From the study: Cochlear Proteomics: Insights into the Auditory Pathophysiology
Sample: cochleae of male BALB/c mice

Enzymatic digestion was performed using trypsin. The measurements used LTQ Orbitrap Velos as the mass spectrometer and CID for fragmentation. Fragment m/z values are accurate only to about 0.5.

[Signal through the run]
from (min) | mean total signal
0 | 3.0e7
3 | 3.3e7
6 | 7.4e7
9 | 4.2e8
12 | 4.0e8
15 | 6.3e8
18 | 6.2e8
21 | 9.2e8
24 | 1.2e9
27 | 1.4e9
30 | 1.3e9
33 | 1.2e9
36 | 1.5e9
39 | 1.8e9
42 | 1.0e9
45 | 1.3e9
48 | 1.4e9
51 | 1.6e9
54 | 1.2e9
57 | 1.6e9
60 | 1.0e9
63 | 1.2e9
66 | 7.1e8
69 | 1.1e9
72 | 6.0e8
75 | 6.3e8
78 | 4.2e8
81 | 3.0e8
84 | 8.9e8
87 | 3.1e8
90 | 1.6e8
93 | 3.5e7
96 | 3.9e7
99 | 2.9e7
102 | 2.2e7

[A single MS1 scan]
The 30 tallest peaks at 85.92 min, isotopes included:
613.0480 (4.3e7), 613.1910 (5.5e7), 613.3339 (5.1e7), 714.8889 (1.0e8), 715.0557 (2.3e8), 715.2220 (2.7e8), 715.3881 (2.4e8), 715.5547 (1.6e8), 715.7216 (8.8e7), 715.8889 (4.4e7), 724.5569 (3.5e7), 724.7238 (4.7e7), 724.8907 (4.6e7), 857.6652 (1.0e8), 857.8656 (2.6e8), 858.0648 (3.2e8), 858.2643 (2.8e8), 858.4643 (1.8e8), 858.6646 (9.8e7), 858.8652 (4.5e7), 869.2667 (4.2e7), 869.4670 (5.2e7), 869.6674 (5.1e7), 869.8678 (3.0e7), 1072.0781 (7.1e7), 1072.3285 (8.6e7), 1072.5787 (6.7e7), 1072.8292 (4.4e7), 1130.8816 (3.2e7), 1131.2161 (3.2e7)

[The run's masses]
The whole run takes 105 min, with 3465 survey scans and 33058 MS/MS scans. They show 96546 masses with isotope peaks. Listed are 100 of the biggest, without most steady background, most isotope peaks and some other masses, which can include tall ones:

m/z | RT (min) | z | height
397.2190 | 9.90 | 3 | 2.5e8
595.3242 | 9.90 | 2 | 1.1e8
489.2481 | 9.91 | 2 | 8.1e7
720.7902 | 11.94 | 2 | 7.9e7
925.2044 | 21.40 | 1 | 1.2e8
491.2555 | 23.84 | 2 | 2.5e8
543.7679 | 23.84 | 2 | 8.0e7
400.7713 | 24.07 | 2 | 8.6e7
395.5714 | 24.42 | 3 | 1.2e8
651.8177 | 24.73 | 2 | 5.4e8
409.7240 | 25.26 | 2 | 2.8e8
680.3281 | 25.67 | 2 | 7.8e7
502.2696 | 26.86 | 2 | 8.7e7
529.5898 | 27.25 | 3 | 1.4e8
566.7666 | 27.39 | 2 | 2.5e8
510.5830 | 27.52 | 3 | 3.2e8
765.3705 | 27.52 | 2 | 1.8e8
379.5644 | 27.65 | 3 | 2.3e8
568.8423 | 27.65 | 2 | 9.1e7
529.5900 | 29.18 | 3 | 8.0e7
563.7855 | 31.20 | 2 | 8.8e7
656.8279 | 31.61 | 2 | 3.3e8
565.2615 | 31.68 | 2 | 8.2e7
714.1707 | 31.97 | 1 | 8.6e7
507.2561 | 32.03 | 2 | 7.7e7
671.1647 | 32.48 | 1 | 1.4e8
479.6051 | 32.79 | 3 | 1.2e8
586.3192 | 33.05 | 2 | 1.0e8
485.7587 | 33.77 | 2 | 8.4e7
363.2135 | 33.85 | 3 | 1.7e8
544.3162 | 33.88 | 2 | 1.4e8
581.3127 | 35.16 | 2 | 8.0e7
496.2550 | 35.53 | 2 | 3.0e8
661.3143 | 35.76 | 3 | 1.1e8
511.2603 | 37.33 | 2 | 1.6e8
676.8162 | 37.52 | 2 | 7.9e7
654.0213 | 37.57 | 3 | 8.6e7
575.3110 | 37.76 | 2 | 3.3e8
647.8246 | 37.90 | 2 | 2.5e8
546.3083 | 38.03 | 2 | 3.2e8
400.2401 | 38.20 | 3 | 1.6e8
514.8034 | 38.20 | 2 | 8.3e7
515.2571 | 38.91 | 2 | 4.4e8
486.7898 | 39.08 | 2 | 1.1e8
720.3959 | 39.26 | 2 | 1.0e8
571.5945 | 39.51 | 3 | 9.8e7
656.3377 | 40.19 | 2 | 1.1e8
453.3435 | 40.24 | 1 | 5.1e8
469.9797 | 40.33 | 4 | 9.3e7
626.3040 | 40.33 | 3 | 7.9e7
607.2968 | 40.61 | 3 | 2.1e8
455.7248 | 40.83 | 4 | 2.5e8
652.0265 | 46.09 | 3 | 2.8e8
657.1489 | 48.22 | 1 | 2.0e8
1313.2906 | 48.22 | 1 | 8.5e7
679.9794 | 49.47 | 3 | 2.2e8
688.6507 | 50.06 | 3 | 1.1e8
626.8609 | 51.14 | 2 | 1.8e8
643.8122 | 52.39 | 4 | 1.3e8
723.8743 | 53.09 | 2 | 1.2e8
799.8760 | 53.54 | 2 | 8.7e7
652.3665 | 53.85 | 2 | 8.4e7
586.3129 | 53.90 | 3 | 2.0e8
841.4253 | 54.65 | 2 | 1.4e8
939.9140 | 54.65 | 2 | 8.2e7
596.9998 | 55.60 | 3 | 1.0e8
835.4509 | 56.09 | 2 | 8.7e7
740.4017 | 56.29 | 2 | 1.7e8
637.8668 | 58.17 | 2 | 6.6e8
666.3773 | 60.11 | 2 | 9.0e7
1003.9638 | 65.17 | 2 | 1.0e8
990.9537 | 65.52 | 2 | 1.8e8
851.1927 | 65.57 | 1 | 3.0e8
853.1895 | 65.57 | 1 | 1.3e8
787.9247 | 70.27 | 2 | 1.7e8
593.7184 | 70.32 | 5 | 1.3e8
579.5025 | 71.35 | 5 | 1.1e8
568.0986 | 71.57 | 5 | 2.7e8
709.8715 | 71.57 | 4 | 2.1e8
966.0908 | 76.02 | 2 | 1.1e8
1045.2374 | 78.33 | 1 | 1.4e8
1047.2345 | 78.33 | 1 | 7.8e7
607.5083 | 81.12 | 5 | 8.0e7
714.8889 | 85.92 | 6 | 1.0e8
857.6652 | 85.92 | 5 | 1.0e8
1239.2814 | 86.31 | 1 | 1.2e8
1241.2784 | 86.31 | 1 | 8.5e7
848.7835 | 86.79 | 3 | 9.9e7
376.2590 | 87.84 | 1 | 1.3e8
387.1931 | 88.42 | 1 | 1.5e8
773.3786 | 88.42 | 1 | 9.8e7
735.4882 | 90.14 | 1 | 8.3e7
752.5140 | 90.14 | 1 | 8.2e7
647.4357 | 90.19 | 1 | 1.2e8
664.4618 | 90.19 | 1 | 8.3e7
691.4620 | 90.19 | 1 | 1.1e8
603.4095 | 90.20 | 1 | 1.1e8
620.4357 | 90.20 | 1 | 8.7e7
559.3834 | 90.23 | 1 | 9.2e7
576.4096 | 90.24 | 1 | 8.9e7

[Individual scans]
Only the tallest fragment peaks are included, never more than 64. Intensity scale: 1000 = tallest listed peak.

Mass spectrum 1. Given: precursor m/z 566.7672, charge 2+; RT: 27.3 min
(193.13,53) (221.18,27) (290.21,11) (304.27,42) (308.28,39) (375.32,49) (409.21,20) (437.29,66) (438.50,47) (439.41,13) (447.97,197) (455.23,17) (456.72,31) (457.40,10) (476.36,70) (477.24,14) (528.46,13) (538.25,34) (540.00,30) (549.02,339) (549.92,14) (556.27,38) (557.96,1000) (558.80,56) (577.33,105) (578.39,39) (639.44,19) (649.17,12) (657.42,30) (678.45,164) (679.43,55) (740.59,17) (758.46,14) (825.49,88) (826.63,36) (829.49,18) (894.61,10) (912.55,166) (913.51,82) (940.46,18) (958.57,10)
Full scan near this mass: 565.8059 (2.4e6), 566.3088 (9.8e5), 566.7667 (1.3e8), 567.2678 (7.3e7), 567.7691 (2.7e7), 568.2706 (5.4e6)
Peak assignments:
557.96  precursor-H2O^2
447.97  y8-H2O^2
912.55  y8
678.45  y6
577.33  y5
825.49  y7
913.51  y8 isotope
476.36  y4
437.29  b4-H2O
679.43  y6 isotope
193.13  a2
375.32  y3
304.27  y2
578.39  y5 isotope
308.28  b3
556.27  b5
826.63  y7 isotope
657.42  b6
221.18  b2
829.49  b8
940.46  b9-H2O
477.24  y4 isotope
758.46  b7
290.21  b3-H2O
Assignment: GYSFTTTAER (confidence 0.99)
From: Actin, cytoplasmic 1 (Actb, P60710) (or a close relative)

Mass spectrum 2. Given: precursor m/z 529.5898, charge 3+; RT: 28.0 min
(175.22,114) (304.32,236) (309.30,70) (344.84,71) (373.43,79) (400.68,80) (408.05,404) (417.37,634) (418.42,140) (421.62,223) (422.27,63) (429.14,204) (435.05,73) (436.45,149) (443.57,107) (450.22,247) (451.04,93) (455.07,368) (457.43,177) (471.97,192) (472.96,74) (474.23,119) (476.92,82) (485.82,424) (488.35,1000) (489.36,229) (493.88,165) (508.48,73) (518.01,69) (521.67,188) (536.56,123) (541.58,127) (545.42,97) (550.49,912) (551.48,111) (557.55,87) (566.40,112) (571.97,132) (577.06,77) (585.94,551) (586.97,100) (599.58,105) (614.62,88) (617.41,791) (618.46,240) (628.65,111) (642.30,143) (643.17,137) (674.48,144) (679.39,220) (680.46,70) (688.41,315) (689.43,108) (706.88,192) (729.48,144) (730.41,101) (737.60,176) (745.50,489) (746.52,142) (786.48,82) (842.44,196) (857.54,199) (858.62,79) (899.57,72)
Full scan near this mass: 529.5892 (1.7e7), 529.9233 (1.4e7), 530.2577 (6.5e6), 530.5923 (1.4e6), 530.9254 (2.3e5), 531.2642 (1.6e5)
Peak assignments:
488.35  y4
550.49  b11^2
617.41  y5
417.37  y3
585.94  b12^2
745.50  y7
485.82  b10^2
455.07  y8^2
688.41  y6
450.22  b9^2
618.46  y5 isotope
304.32  y2
489.36  y4 isotope
679.39  b7
842.44  b8
706.88  b14^2 or y14-H2O^2
642.30  b13^2
746.52  y7 isotope
418.42  y3 isotope
175.22  y1
689.43  y6 isotope
476.92  b10-H2O^2
373.43  y7^2
577.06  b12-H2O^2
899.57  b9
344.84  y6^2
680.46  b7 isotope
309.30  y5^2
Assignment: (cam)-VGGHAAEYGAEALER (confidence 0.40); alternatively VGGHAAE(cam)YGAEALER (confidence 0.15); alternatively VGGH(cam)AAEYGAEALER (confidence 0.15)
The peaks do not settle the modification site.
From: Hemoglobin subunit alpha (HBA, P01966, Bos taurus) (or a close relative), a common contaminant, if the peptide is right

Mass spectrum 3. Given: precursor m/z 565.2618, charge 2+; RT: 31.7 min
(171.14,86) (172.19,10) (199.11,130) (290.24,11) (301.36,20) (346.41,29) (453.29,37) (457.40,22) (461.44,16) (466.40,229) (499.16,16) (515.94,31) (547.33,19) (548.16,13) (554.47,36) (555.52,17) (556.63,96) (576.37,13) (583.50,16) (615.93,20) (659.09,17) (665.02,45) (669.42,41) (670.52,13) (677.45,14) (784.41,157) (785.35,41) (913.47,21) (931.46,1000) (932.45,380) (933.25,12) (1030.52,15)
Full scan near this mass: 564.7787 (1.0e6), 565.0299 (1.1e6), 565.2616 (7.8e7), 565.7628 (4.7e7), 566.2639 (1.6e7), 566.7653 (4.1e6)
Peak assignments:
931.46  y7
932.45  y7 isotope
466.40  y7^2
784.41  y6
199.11  b2
556.63  precursor-H2O^2
171.14  a2
669.42  y5
785.35  y6 isotope
453.29  y3
554.47  y4
515.94  y8^2
346.41  b3
457.40  y7-H2O^2
913.47  y7-H2O
555.52  y4 isotope
677.45  b6
670.52  y5 isotope
576.37  b5
290.24  y2
Assignment: VVFDDTYDR (confidence 0.99)
From: Carbonic anhydrase 3 (Ca3, P16015)

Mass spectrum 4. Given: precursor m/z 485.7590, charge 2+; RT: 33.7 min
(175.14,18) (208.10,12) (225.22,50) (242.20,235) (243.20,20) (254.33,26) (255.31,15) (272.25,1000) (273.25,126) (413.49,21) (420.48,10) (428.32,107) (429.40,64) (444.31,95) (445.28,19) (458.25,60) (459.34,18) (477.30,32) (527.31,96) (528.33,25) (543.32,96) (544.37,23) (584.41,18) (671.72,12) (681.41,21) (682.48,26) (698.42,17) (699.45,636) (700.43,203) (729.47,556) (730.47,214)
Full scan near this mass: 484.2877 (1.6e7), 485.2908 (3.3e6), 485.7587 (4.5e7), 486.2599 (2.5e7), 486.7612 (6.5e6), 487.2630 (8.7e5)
Peak assignments:
272.25  y2
699.45  b6
729.47  y6
242.20  b2
730.47  y6 isotope
700.43  b6 isotope
428.32  b3
527.31  b4
543.32  y5
444.31  y4
225.22  b2-NH3
682.48  b6-NH3
254.33  y2-H2O
528.33  b4 isotope
544.37  y5 isotope
681.41  b6-H2O
445.28  y4 isotope
584.41  b5
Assignment: IQWVGDPR (confidence 0.99)
From: Myelin protein P0 (Mpz, A0A5F8MPM4)

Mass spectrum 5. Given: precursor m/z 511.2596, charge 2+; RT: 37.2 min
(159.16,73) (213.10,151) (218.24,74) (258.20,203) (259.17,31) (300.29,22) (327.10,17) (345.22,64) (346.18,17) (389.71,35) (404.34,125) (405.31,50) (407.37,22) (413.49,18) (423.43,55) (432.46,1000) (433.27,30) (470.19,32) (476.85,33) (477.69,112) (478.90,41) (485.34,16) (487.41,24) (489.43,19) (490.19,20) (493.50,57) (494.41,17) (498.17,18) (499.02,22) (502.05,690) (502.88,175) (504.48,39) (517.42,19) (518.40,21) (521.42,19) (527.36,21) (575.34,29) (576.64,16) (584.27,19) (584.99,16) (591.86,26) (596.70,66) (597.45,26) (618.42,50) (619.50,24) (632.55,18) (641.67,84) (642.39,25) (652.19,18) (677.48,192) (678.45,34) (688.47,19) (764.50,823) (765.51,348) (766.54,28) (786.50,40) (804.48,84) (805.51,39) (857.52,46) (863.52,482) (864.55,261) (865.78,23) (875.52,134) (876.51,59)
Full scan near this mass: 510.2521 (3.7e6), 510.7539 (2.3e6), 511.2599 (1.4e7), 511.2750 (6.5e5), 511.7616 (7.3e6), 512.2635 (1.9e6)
Peak assignments:
432.46  y7^2
764.50  y6
502.05  precursor-H2O^2
863.52  y7
765.51  y6 isotope
864.55  y7 isotope
258.20  b3
677.48  y5
875.52  b8
404.34  y3
804.48  b7
218.24  y2
345.22  b4
876.51  b8 isotope
618.42  b6
857.52  b8-H2O
786.50  b7-H2O
805.51  b7 isotope
678.45  y5 isotope
619.50  b6 isotope
Assignment: SAVSC(cam)LWAK (confidence 0.99)
From: Hemoglobin subunit beta-2 (Hbb-b2, P02089) (or a close relative)

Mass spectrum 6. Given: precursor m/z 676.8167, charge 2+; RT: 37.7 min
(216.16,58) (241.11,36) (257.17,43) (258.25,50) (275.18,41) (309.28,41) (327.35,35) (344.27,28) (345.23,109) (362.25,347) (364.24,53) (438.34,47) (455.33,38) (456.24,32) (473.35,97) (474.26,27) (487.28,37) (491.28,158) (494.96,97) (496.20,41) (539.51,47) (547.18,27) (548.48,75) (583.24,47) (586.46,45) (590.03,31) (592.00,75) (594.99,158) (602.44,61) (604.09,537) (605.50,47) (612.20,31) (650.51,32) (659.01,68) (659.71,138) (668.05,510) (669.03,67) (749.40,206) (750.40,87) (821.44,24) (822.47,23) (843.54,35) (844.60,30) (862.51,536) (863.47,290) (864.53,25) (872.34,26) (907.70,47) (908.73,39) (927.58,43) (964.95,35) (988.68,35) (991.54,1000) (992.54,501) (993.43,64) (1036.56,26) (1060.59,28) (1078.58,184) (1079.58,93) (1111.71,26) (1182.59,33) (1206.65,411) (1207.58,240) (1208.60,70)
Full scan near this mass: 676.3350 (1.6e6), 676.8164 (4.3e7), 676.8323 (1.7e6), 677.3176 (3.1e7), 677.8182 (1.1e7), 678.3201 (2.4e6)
Peak assignments:
991.54  b8
604.09  b10^2
862.51  b7
668.05  precursor-H2O^2
992.54  b8 isotope
1206.65  b10
362.25  y3
863.47  b7 isotope
1207.58  b10 isotope
749.40  b6
1078.58  b9
491.28  y4
594.99  b10-H2O^2
345.23  y3-NH3
473.35  y4-H2O
1079.58  b9 isotope
750.40  b6 isotope
592.00  y9^2
602.44  b5
258.25  y2-NH3
257.17  y2-H2O
275.18  y2
487.28  b4
1182.59  y9
1060.59  b9-H2O
344.27  y3-H2O
Assignment: GIC(cam)RDFLESQQ (confidence 0.99)
From: Cochlin (Coch, Q62507)

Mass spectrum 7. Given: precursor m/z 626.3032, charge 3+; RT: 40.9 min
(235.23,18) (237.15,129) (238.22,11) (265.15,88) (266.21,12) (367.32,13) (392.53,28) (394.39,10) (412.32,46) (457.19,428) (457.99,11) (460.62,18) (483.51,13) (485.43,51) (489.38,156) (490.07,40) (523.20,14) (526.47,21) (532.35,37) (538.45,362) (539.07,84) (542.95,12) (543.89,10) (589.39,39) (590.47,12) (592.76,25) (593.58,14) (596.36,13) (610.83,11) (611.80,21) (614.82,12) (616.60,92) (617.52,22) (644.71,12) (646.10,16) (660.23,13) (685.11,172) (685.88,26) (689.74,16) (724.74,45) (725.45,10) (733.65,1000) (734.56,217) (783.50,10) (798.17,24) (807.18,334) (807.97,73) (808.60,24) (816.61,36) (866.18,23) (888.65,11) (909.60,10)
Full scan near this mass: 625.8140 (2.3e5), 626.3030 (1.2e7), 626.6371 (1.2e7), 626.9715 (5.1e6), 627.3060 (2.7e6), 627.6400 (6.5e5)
Peak assignments:
733.65  y14^2
457.19  y13^3
538.45  y15^3
807.18  y15^2
685.11  y13^2
489.38  y14^3
237.15  a2
616.60  y12^2 or b10^2
265.15  b2
539.07  b9-H2O^2
412.32  b3
589.39  y6
392.53  y8^2
592.76  y16^3
590.47  y6 isotope
Assignment: TYFPHFDVSHGSAQVKG (confidence 0.99)
From: Hemoglobin subunit alpha (Hba, P01942) (or a close relative)

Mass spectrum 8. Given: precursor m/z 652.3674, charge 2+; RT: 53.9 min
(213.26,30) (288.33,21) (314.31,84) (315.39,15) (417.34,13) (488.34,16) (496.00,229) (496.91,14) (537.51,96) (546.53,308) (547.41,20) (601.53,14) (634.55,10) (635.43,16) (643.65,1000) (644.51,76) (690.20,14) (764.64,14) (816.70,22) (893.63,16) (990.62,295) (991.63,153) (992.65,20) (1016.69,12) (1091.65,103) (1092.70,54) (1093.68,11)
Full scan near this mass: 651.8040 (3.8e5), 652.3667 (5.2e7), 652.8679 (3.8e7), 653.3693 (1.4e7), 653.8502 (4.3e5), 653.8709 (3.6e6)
Peak assignments:
643.65  precursor-H2O^2
546.53  y9^2
990.62  y8
496.00  y8^2
991.63  y8 isotope
1091.65  y9
537.51  y9-H2O^2
314.31  b3
1092.70  y9 isotope
213.26  b2
816.70  b7
288.33  y2
488.34  y4
635.43  b6-H2O
417.34  y3
1016.69  b9
Assignment: VLTPELYAELR (confidence 0.99)
From: Creatine kinase B-type (Ckb, Q04447)

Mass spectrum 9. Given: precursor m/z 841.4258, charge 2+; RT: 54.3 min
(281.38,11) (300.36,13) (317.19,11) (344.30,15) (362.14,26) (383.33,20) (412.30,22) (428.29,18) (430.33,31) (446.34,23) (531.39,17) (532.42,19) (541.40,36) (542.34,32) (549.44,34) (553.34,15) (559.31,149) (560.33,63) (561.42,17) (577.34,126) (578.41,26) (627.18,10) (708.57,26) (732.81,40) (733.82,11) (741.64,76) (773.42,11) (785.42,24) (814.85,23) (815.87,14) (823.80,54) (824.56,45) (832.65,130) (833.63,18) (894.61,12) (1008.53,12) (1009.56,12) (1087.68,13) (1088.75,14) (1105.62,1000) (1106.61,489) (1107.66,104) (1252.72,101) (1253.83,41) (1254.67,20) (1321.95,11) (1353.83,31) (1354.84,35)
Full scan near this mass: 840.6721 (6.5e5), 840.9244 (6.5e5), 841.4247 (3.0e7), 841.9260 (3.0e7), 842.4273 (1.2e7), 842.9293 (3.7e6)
Peak assignments:
1105.62  y10
1106.61  y10 isotope
559.31  b5-H2O
832.65  precursor-H2O^2
577.34  b5
1252.72  y11
741.64  y13^2
1253.83  y11 isotope
549.44  a5
1353.83  y12
430.33  b4
578.41  b5 isotope
708.57  y6
1087.68  y10-H2O
Assignment: LSQTFPNADFAEITK (confidence 0.99)
From: Albumin (Alb, P07724)

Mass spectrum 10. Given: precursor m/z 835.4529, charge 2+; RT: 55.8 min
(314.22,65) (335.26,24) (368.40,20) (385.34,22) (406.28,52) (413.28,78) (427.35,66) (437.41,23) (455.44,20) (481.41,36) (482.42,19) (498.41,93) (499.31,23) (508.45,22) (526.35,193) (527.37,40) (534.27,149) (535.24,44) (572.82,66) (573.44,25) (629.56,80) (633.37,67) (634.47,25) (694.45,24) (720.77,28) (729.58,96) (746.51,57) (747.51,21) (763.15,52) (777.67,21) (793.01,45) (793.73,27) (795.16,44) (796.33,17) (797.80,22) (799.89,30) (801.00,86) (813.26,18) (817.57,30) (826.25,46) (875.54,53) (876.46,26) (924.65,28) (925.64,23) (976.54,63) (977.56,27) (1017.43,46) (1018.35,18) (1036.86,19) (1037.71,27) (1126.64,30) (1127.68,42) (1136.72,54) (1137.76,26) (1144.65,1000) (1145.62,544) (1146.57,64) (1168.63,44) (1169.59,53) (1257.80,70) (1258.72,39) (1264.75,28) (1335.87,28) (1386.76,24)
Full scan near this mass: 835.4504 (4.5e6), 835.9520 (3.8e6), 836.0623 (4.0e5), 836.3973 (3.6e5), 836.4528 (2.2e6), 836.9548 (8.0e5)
Peak assignments:
1144.65  y10
1145.62  y10 isotope
526.35  b5
534.27  y4
729.58  y13^2
498.41  a5
413.28  b4
1257.80  y11
633.37  y5
572.82  y10^2
976.54  y8
746.51  y6
1136.72  b11
875.54  y7
406.28  y3
535.24  y4 isotope
1127.68  y10-NH3
527.37  b5 isotope
1258.72  y11 isotope
1126.64  y10-H2O
1264.75  b12
924.65  b9
1335.87  b13
1037.71  b10
977.56  y8 isotope
1137.76  b11 isotope
876.46  y7 isotope
634.47  y5 isotope
335.26  y2
1386.76  y12
694.45  b7
508.45  b5-H2O
385.34  a4
747.51  y6 isotope
Assignment: VLAELPATELVQAC(cam)R (confidence 0.99)
From: F-box only protein 2 (Fbxo2, Q80UW2)

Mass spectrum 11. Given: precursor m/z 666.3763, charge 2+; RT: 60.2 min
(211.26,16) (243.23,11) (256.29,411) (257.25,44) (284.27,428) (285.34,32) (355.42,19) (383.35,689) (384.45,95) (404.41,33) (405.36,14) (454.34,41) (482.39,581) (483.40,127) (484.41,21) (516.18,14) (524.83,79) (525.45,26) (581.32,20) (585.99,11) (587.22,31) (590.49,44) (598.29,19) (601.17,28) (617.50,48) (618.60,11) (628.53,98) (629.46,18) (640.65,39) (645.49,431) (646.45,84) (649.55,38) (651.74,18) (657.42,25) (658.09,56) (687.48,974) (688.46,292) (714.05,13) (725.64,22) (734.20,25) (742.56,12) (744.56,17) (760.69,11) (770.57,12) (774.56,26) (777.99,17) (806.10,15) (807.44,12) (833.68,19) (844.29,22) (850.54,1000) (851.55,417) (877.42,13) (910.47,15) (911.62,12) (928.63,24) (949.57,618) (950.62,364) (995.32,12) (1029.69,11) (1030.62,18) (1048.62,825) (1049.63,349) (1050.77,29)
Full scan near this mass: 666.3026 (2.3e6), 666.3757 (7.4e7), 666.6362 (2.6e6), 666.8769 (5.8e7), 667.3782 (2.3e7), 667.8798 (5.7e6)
Peak assignments:
850.54  y6
687.48  y5
1048.62  y8
383.35  b3
949.57  y7
482.39  b4
645.49  b5
284.27  b2
851.55  y6 isotope
256.29  a2
950.62  y7 isotope
1049.63  y8 isotope
688.46  y5 isotope
483.40  b4 isotope
384.45  b3 isotope
646.45  b5 isotope
524.83  y8^2
617.50  a5
590.49  y4
454.34  a4
404.41  y3
657.42  precursor-H2O^2
928.63  b7
581.32  y9^2
742.56  b6
1029.69  b8
Assignment: (cam)-LLVVYPWTQR (confidence 0.85)
From: Hemoglobin subunit beta-1 (Hbb-b1, P02088) (or a close relative)

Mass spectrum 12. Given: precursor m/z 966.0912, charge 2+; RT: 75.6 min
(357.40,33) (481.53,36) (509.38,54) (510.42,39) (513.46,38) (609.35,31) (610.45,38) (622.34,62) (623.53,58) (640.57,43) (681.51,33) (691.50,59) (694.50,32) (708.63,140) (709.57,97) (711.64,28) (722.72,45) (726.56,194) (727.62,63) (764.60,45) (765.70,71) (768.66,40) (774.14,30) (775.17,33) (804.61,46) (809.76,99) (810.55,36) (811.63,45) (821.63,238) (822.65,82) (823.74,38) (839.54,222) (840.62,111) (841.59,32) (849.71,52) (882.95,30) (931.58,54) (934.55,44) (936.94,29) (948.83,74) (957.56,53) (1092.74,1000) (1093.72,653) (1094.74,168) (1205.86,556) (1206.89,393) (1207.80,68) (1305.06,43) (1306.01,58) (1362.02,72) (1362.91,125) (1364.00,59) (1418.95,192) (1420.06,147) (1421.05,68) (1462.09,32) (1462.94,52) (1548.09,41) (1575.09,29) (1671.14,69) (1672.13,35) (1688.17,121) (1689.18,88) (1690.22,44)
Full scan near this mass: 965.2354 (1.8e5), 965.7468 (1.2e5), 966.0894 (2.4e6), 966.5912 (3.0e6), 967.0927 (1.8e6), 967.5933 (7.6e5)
Peak assignments:
1092.74  y10
1093.72  y10 isotope
1205.86  y11
1206.89  y11 isotope
821.63  b9-H2O
839.54  b9
726.56  b8
1418.95  y14
1420.06  y14 isotope
708.63  b8-H2O
1362.91  b14
1688.17  b17
840.62  b9 isotope
809.76  y16^2
1689.18  b17 isotope
822.65  b9-H2O isotope
1362.02  y13
1671.14  b17-NH3
727.62  b8 isotope
1364.00  b14 isotope
811.63  a9
640.57  y6
1305.06  y12
768.66  y7
513.46  b5
610.45  b7-NH3
1672.13  b17-NH3 isotope
681.51  y13^2
1462.09  b15
609.35  b7-H2O
774.14  y15^2
1575.09  b16
Assignment: VTIAQGGVLPNIQAVLLPK (confidence 0.99)
From: Histone H2A type 1-B (H2ac4, C0HKE1) (or a close relative)

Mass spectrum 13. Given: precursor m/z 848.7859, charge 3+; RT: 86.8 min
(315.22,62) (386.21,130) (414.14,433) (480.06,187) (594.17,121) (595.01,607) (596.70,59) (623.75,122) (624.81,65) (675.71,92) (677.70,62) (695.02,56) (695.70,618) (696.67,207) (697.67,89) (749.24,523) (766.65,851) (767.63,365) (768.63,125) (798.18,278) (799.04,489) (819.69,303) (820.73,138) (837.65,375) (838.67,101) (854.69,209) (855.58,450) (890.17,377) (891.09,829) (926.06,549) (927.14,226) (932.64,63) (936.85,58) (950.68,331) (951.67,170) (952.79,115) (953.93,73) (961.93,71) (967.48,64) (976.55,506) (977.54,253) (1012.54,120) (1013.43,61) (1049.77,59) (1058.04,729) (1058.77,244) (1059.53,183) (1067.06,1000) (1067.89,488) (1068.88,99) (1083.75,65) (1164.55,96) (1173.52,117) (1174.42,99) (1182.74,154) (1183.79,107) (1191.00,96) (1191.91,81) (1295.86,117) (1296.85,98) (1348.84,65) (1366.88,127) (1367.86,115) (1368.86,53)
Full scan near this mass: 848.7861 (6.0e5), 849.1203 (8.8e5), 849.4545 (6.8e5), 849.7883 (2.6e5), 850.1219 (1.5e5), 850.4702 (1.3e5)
Peak assignments:
1067.06  y20^2
766.65  y7
695.70  y6
976.55  b19^2
890.17  b17^2
837.65  y8
767.63  y7 isotope
950.68  y9
819.69  b8
798.18  b15^2
854.69  b16^2 or y16-H2O^2
696.67  y6 isotope
951.67  y9 isotope
820.73  b8 isotope
1173.52  y22^2
838.67  y8 isotope
1191.00  b23-H2O^2
1164.55  b22^2 or y22-H2O^2
961.93  y18^2
1348.84  b13
967.48  b19-H2O^2
932.64  y9-H2O
1049.77  y10
Assignment: AQNVPLPVSTLVEFVIAATDC(cam)TAK (confidence 0.90)
From: Alpha-2-HS-glycoprotein (Ahsg, P29699)

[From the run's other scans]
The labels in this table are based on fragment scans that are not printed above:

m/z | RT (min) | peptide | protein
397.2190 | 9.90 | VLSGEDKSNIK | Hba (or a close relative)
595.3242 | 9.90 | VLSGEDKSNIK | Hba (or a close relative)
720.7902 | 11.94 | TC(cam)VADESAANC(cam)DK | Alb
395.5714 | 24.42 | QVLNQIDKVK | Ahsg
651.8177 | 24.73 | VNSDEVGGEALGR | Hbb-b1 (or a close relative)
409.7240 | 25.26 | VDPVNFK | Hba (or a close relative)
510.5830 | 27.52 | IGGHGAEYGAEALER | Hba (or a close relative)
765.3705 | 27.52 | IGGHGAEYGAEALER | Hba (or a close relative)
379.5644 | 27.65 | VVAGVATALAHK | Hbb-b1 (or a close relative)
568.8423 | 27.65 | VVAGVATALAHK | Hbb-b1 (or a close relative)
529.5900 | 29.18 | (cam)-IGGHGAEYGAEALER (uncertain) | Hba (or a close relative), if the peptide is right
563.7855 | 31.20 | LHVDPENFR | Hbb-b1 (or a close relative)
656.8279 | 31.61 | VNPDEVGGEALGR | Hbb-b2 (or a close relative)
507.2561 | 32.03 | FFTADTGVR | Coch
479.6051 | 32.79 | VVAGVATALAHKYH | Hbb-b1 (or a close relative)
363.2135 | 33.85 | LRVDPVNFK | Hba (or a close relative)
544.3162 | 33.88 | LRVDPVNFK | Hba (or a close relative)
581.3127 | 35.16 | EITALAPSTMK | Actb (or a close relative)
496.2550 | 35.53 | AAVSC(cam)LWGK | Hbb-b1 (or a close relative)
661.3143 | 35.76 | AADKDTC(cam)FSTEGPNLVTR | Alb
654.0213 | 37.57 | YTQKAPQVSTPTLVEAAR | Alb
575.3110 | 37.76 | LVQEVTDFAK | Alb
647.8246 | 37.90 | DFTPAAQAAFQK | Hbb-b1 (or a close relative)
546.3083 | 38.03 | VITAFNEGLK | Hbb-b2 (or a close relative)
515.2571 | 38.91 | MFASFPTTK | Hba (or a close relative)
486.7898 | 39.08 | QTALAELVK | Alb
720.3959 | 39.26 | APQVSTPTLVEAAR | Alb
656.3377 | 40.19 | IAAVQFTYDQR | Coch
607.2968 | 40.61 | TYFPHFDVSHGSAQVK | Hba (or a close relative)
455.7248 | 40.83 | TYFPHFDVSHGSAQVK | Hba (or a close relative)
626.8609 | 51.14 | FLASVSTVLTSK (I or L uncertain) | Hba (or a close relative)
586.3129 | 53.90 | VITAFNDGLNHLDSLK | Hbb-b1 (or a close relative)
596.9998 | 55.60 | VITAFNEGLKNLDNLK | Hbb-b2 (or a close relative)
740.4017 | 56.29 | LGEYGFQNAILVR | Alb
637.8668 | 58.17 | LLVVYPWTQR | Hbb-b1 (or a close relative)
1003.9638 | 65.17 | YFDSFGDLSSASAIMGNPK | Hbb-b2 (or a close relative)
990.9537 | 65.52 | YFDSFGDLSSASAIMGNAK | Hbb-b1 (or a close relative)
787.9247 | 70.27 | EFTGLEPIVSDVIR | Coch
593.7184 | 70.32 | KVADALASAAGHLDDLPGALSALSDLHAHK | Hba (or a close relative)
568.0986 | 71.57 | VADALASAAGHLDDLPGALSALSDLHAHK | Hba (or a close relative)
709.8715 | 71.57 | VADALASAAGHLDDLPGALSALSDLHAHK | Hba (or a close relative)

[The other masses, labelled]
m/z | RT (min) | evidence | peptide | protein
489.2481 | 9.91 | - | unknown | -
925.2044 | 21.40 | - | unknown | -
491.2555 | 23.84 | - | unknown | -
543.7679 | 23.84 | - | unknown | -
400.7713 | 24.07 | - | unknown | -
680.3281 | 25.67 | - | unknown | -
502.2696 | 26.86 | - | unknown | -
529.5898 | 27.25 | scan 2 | (cam)-VGGHAAEYGAEALER (only a guess) | HBA of Bos taurus (or a close relative), a contaminant, if the peptide is right
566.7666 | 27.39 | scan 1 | GYSFTTTAER | Actb (or a close relative)
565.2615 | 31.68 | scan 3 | VVFDDTYDR | Ca3
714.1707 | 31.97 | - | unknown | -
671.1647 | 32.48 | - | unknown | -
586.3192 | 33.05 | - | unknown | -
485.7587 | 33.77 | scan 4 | IQWVGDPR | Mpz
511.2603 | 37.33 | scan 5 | SAVSC(cam)LWAK | Hbb-b2 (or a close relative)
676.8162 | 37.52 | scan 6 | GIC(cam)RDFLESQQ | Coch
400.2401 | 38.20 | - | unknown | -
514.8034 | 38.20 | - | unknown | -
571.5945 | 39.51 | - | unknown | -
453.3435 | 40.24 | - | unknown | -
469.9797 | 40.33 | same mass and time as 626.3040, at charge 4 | TYFPHFDVSHGSAQVKG | Hba (or a close relative)
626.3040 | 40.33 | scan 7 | TYFPHFDVSHGSAQVKG | Hba (or a close relative)
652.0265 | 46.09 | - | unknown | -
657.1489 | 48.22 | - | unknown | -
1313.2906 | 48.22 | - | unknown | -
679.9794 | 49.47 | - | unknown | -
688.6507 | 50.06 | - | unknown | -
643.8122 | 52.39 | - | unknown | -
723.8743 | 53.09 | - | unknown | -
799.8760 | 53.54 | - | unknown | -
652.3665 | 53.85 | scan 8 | VLTPELYAELR | Ckb
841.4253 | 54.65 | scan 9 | LSQTFPNADFAEITK | Alb
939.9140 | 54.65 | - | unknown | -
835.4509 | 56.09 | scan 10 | VLAELPATELVQAC(cam)R | Fbxo2
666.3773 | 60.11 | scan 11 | (cam)-LLVVYPWTQR | Hbb-b1 (or a close relative)
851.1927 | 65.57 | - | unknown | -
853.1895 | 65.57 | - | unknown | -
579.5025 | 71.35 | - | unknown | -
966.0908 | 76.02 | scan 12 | VTIAQGGVLPNIQAVLLPK | H2ac4 (or a close relative)
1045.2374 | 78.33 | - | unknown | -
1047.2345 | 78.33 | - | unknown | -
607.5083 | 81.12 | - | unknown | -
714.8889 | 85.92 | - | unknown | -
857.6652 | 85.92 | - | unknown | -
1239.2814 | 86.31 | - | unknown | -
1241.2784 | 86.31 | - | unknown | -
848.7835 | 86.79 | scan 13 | AQNVPLPVSTLVEFVIAATDC(cam)TAK | Ahsg
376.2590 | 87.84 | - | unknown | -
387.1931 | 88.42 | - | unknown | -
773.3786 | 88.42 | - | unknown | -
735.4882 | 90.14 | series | likely a PEG-type polymer or detergent, in a series with steps of C2H4O | -
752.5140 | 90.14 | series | likely a PEG-type polymer or detergent, in a series with steps of C2H4O | -
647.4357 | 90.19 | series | likely a PEG-type polymer or detergent, in a series with steps of C2H4O | -
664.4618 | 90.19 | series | likely a PEG-type polymer or detergent, in a series with steps of C2H4O | -
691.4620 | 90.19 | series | likely a PEG-type polymer or detergent, in a series with steps of C2H4O | -
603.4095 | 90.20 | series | likely a PEG-type polymer or detergent, in a series with steps of C2H4O | -
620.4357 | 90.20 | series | likely a PEG-type polymer or detergent, in a series with steps of C2H4O | -
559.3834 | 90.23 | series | likely a PEG-type polymer or detergent, in a series with steps of C2H4O | -
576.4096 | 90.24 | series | likely a PEG-type polymer or detergent, in a series with steps of C2H4O | -

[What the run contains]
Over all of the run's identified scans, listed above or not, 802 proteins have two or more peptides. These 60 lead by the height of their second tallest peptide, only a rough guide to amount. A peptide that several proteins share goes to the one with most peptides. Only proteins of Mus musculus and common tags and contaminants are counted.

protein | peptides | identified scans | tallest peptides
Hemoglobin subunit beta-1 (Hbb-b1, P02088) | 24 | 282 | 6.6e8 5.4e8 3.0e8
Hemoglobin subunit alpha (Hba, P01942) | 29 | 232 | 4.4e8 3.2e8 2.8e8
Hemoglobin subunit beta-2 (Hbb-b2, P02089) | 14 | 78 | 3.3e8 3.2e8 1.6e8
Actin, cytoplasmic 1 (Actb, P60710) | 37 | 213 | 2.5e8 2.3e8 1.9e8
Albumin (Alb, P07724) | 63 | 297 | 3.3e8 1.7e8 1.4e8
Cochlin (Coch, Q62507) | 30 | 101 | 1.7e8 1.1e8 7.9e7
Alpha-2-HS-glycoprotein (Ahsg, P29699) | 15 | 93 | 1.2e8 9.9e7 6.5e7
Peptidyl-prolyl cis-trans isomerase A (Ppia, P17742) | 14 | 62 | 8.7e7 8.2e7 6.8e7
Histone H2A type 1-B (H2ac4, C0HKE1) (or a close relative) | 14 | 59 | 1.1e8 7.7e7 5.8e7
Histone H2B type 1-C/E/G (H2bc4, Q6ZWY9) (or a close relative) | 9 | 61 | 3.4e8 6.6e7 4.9e7
Creatine kinase B-type (Ckb, Q04447) | 22 | 64 | 8.4e7 6.4e7 4.0e7
Glyceraldehyde-3-phosphate dehydrogenase (Gapdh, P16858) | 23 | 85 | 6.6e7 6.2e7 4.8e7
Carbonic anhydrase 3 (Ca3, P16015) | 19 | 70 | 8.2e7 6.0e7 5.7e7
Alpha-enolase (Eno1, P17182) | 36 | 104 | 5.6e7 5.5e7 4.6e7
Heat shock cognate 71 kDa protein (Hspa8, P63017) | 32 | 90 | 5.4e7 5.0e7 3.8e7
Tubulin alpha-1A chain (Tuba1a, P68369) (or a close relative) | 23 | 77 | 5.2e7 4.5e7 4.3e7
Tubulin beta-5 chain (Tubb5, P99024) | 34 | 122 | 5.8e7 4.3e7 3.4e7
Peroxiredoxin-1 (Prdx1, P35700) | 17 | 33 | 4.9e7 3.8e7 2.6e7
F-box only protein 2 (Fbxo2, Q80UW2) | 17 | 49 | 8.7e7 3.6e7 2.3e7
Galectin-1 (Lgals1, P16045) | 8 | 25 | 7.6e7 3.5e7 2.7e7
ATP synthase F(1) complex catalytic subunit beta, mitochondrial (Atp5f1b, P56480) | 23 | 67 | 4.5e7 3.4e7 3.0e7
Pyruvate kinase PKM (Pkm, P52480) | 35 | 62 | 4.7e7 3.2e7 2.2e7
Peroxiredoxin-2 (Prdx2, Q61171) | 12 | 33 | 3.2e7 3.2e7 2.9e7
Apolipoprotein D (Apod, P51910) | 9 | 19 | 3.5e7 3.1e7 1.1e7
Phosphoglycerate kinase 1 (Pgk1, P09411) | 24 | 51 | 4.0e7 3.0e7 2.9e7
Profilin-1 (Pfn1, P62962) | 9 | 23 | 5.3e7 3.0e7 1.4e7
Vimentin (Vim, P20152) | 35 | 81 | 4.5e7 2.9e7 2.3e7
Phosphoglycerate mutase 1 (Pgam1, Q9DBJ1) | 9 | 21 | 4.1e7 2.7e7 1.8e7
Malate dehydrogenase, cytoplasmic (Mdh1, P14152) | 9 | 12 | 3.0e7 2.5e7 1.5e7
Fructose-bisphosphate aldolase A (Aldoa, P05064) | 29 | 56 | 3.2e7 2.4e7 2.4e7
Triosephosphate isomerase (Tpi1, P17751) | 20 | 58 | 2.3e7 2.3e7 1.7e7
ATP synthase F(1) complex subunit alpha, mitochondrial (Atp5f1a, Q03265) | 29 | 56 | 3.1e7 2.3e7 1.9e7
Isoform 4 of Myelin basic protein (Mbp, P04370-4) | 11 | 30 | 3.4e7 2.3e7 1.9e7
Heterogeneous nuclear ribonucleoproteins A2/B1 (Hnrnpa2b1, O88569) | 21 | 46 | 3.3e7 2.2e7 1.3e7
L-lactate dehydrogenase B chain (Ldhb, P16125) | 20 | 38 | 2.9e7 2.2e7 2.0e7
14-3-3 protein zeta/delta (Ywhaz, P63101) | 16 | 27 | 1.1e8 2.2e7 1.9e7
Serotransferrin (Tf, Q921I1) | 43 | 91 | 3.1e7 2.1e7 2.1e7
Heat shock protein HSP 90-beta (Hsp90ab1, P11499) | 27 | 37 | 2.3e7 2.1e7 7.7e6
Phosphatidylethanolamine-binding protein 1 (Pebp1, P70296) | 15 | 23 | 3.9e7 2.1e7 1.1e7
Cofilin-1 (Cfl1, P18760) | 10 | 23 | 3.0e7 2.1e7 2.1e7
Protein S100-A9 (S100a9, P31725) | 4 | 8 | 6.1e7 2.1e7 1.9e6
L-lactate dehydrogenase A chain (Ldha, P06151) | 12 | 19 | 2.5e7 1.9e7 1.4e7
Macrophage migration inhibitory factor (Mif, P34884) | 2 | 7 | 5.0e7 1.9e7
Apolipoprotein A-I (Apoa1, Q00623) | 15 | 34 | 5.8e7 1.8e7 1.4e7
Tubulin beta-4B chain (Tubb4b, P68372) | 5 | 17 | 2.9e7 1.8e7 1.6e7
Nucleoside diphosphate kinase B (Nme2, Q01768) | 8 | 15 | 2.1e7 1.8e7 1.6e7
Tropomyosin alpha-1 chain (Tpm1, P58771) | 22 | 36 | 3.0e7 1.7e7 1.3e7
Transketolase (Tkt, P40142) | 28 | 57 | 2.3e7 1.6e7 1.1e7
Myosin light polypeptide 6 (Myl6, Q60605) | 9 | 31 | 4.5e7 1.6e7 1.4e7
Superoxide dismutase [Cu-Zn] (Sod1, P08228) | 12 | 29 | 3.4e7 1.6e7 6.3e6
Acyl-CoA-binding protein (Dbi, P31786) | 8 | 14 | 3.7e7 1.6e7 5.3e6
Serine protease inhibitor A3K (Serpina3k, P07759) | 16 | 36 | 1.6e7 1.5e7 9.6e6
Carbonic anhydrase 2 (Ca2, P00920) | 11 | 28 | 2.8e7 1.5e7 1.3e7
Neutrophilic granule protein (Ngp, O08692) | 12 | 25 | 2.4e7 1.5e7 1.1e7
Myelin protein P0 (Mpz, A0A5F8MPM4) | 8 | 20 | 8.4e7 1.5e7 1.3e7
Lactoylglutathione lyase (Glo1, Q9CPU0) | 10 | 17 | 2.0e7 1.5e7 1.0e7
Adenylyl cyclase-associated protein 1 (Cap1, P40124) | 10 | 13 | 1.7e7 1.5e7 1.4e7
Hemoglobin subunit alpha (HBA, P01966, Bos taurus), a common contaminant | 2 | 2 | 1.4e8 1.5e7
Dihydropyrimidinase-related protein 2 (Dpysl2, O08553) | 21 | 33 | 2.2e7 1.4e7 1.3e7
Heterogeneous nuclear ribonucleoprotein K (Hnrnpk, P61979) | 17 | 26 | 1.9e7 1.4e7 1.0e7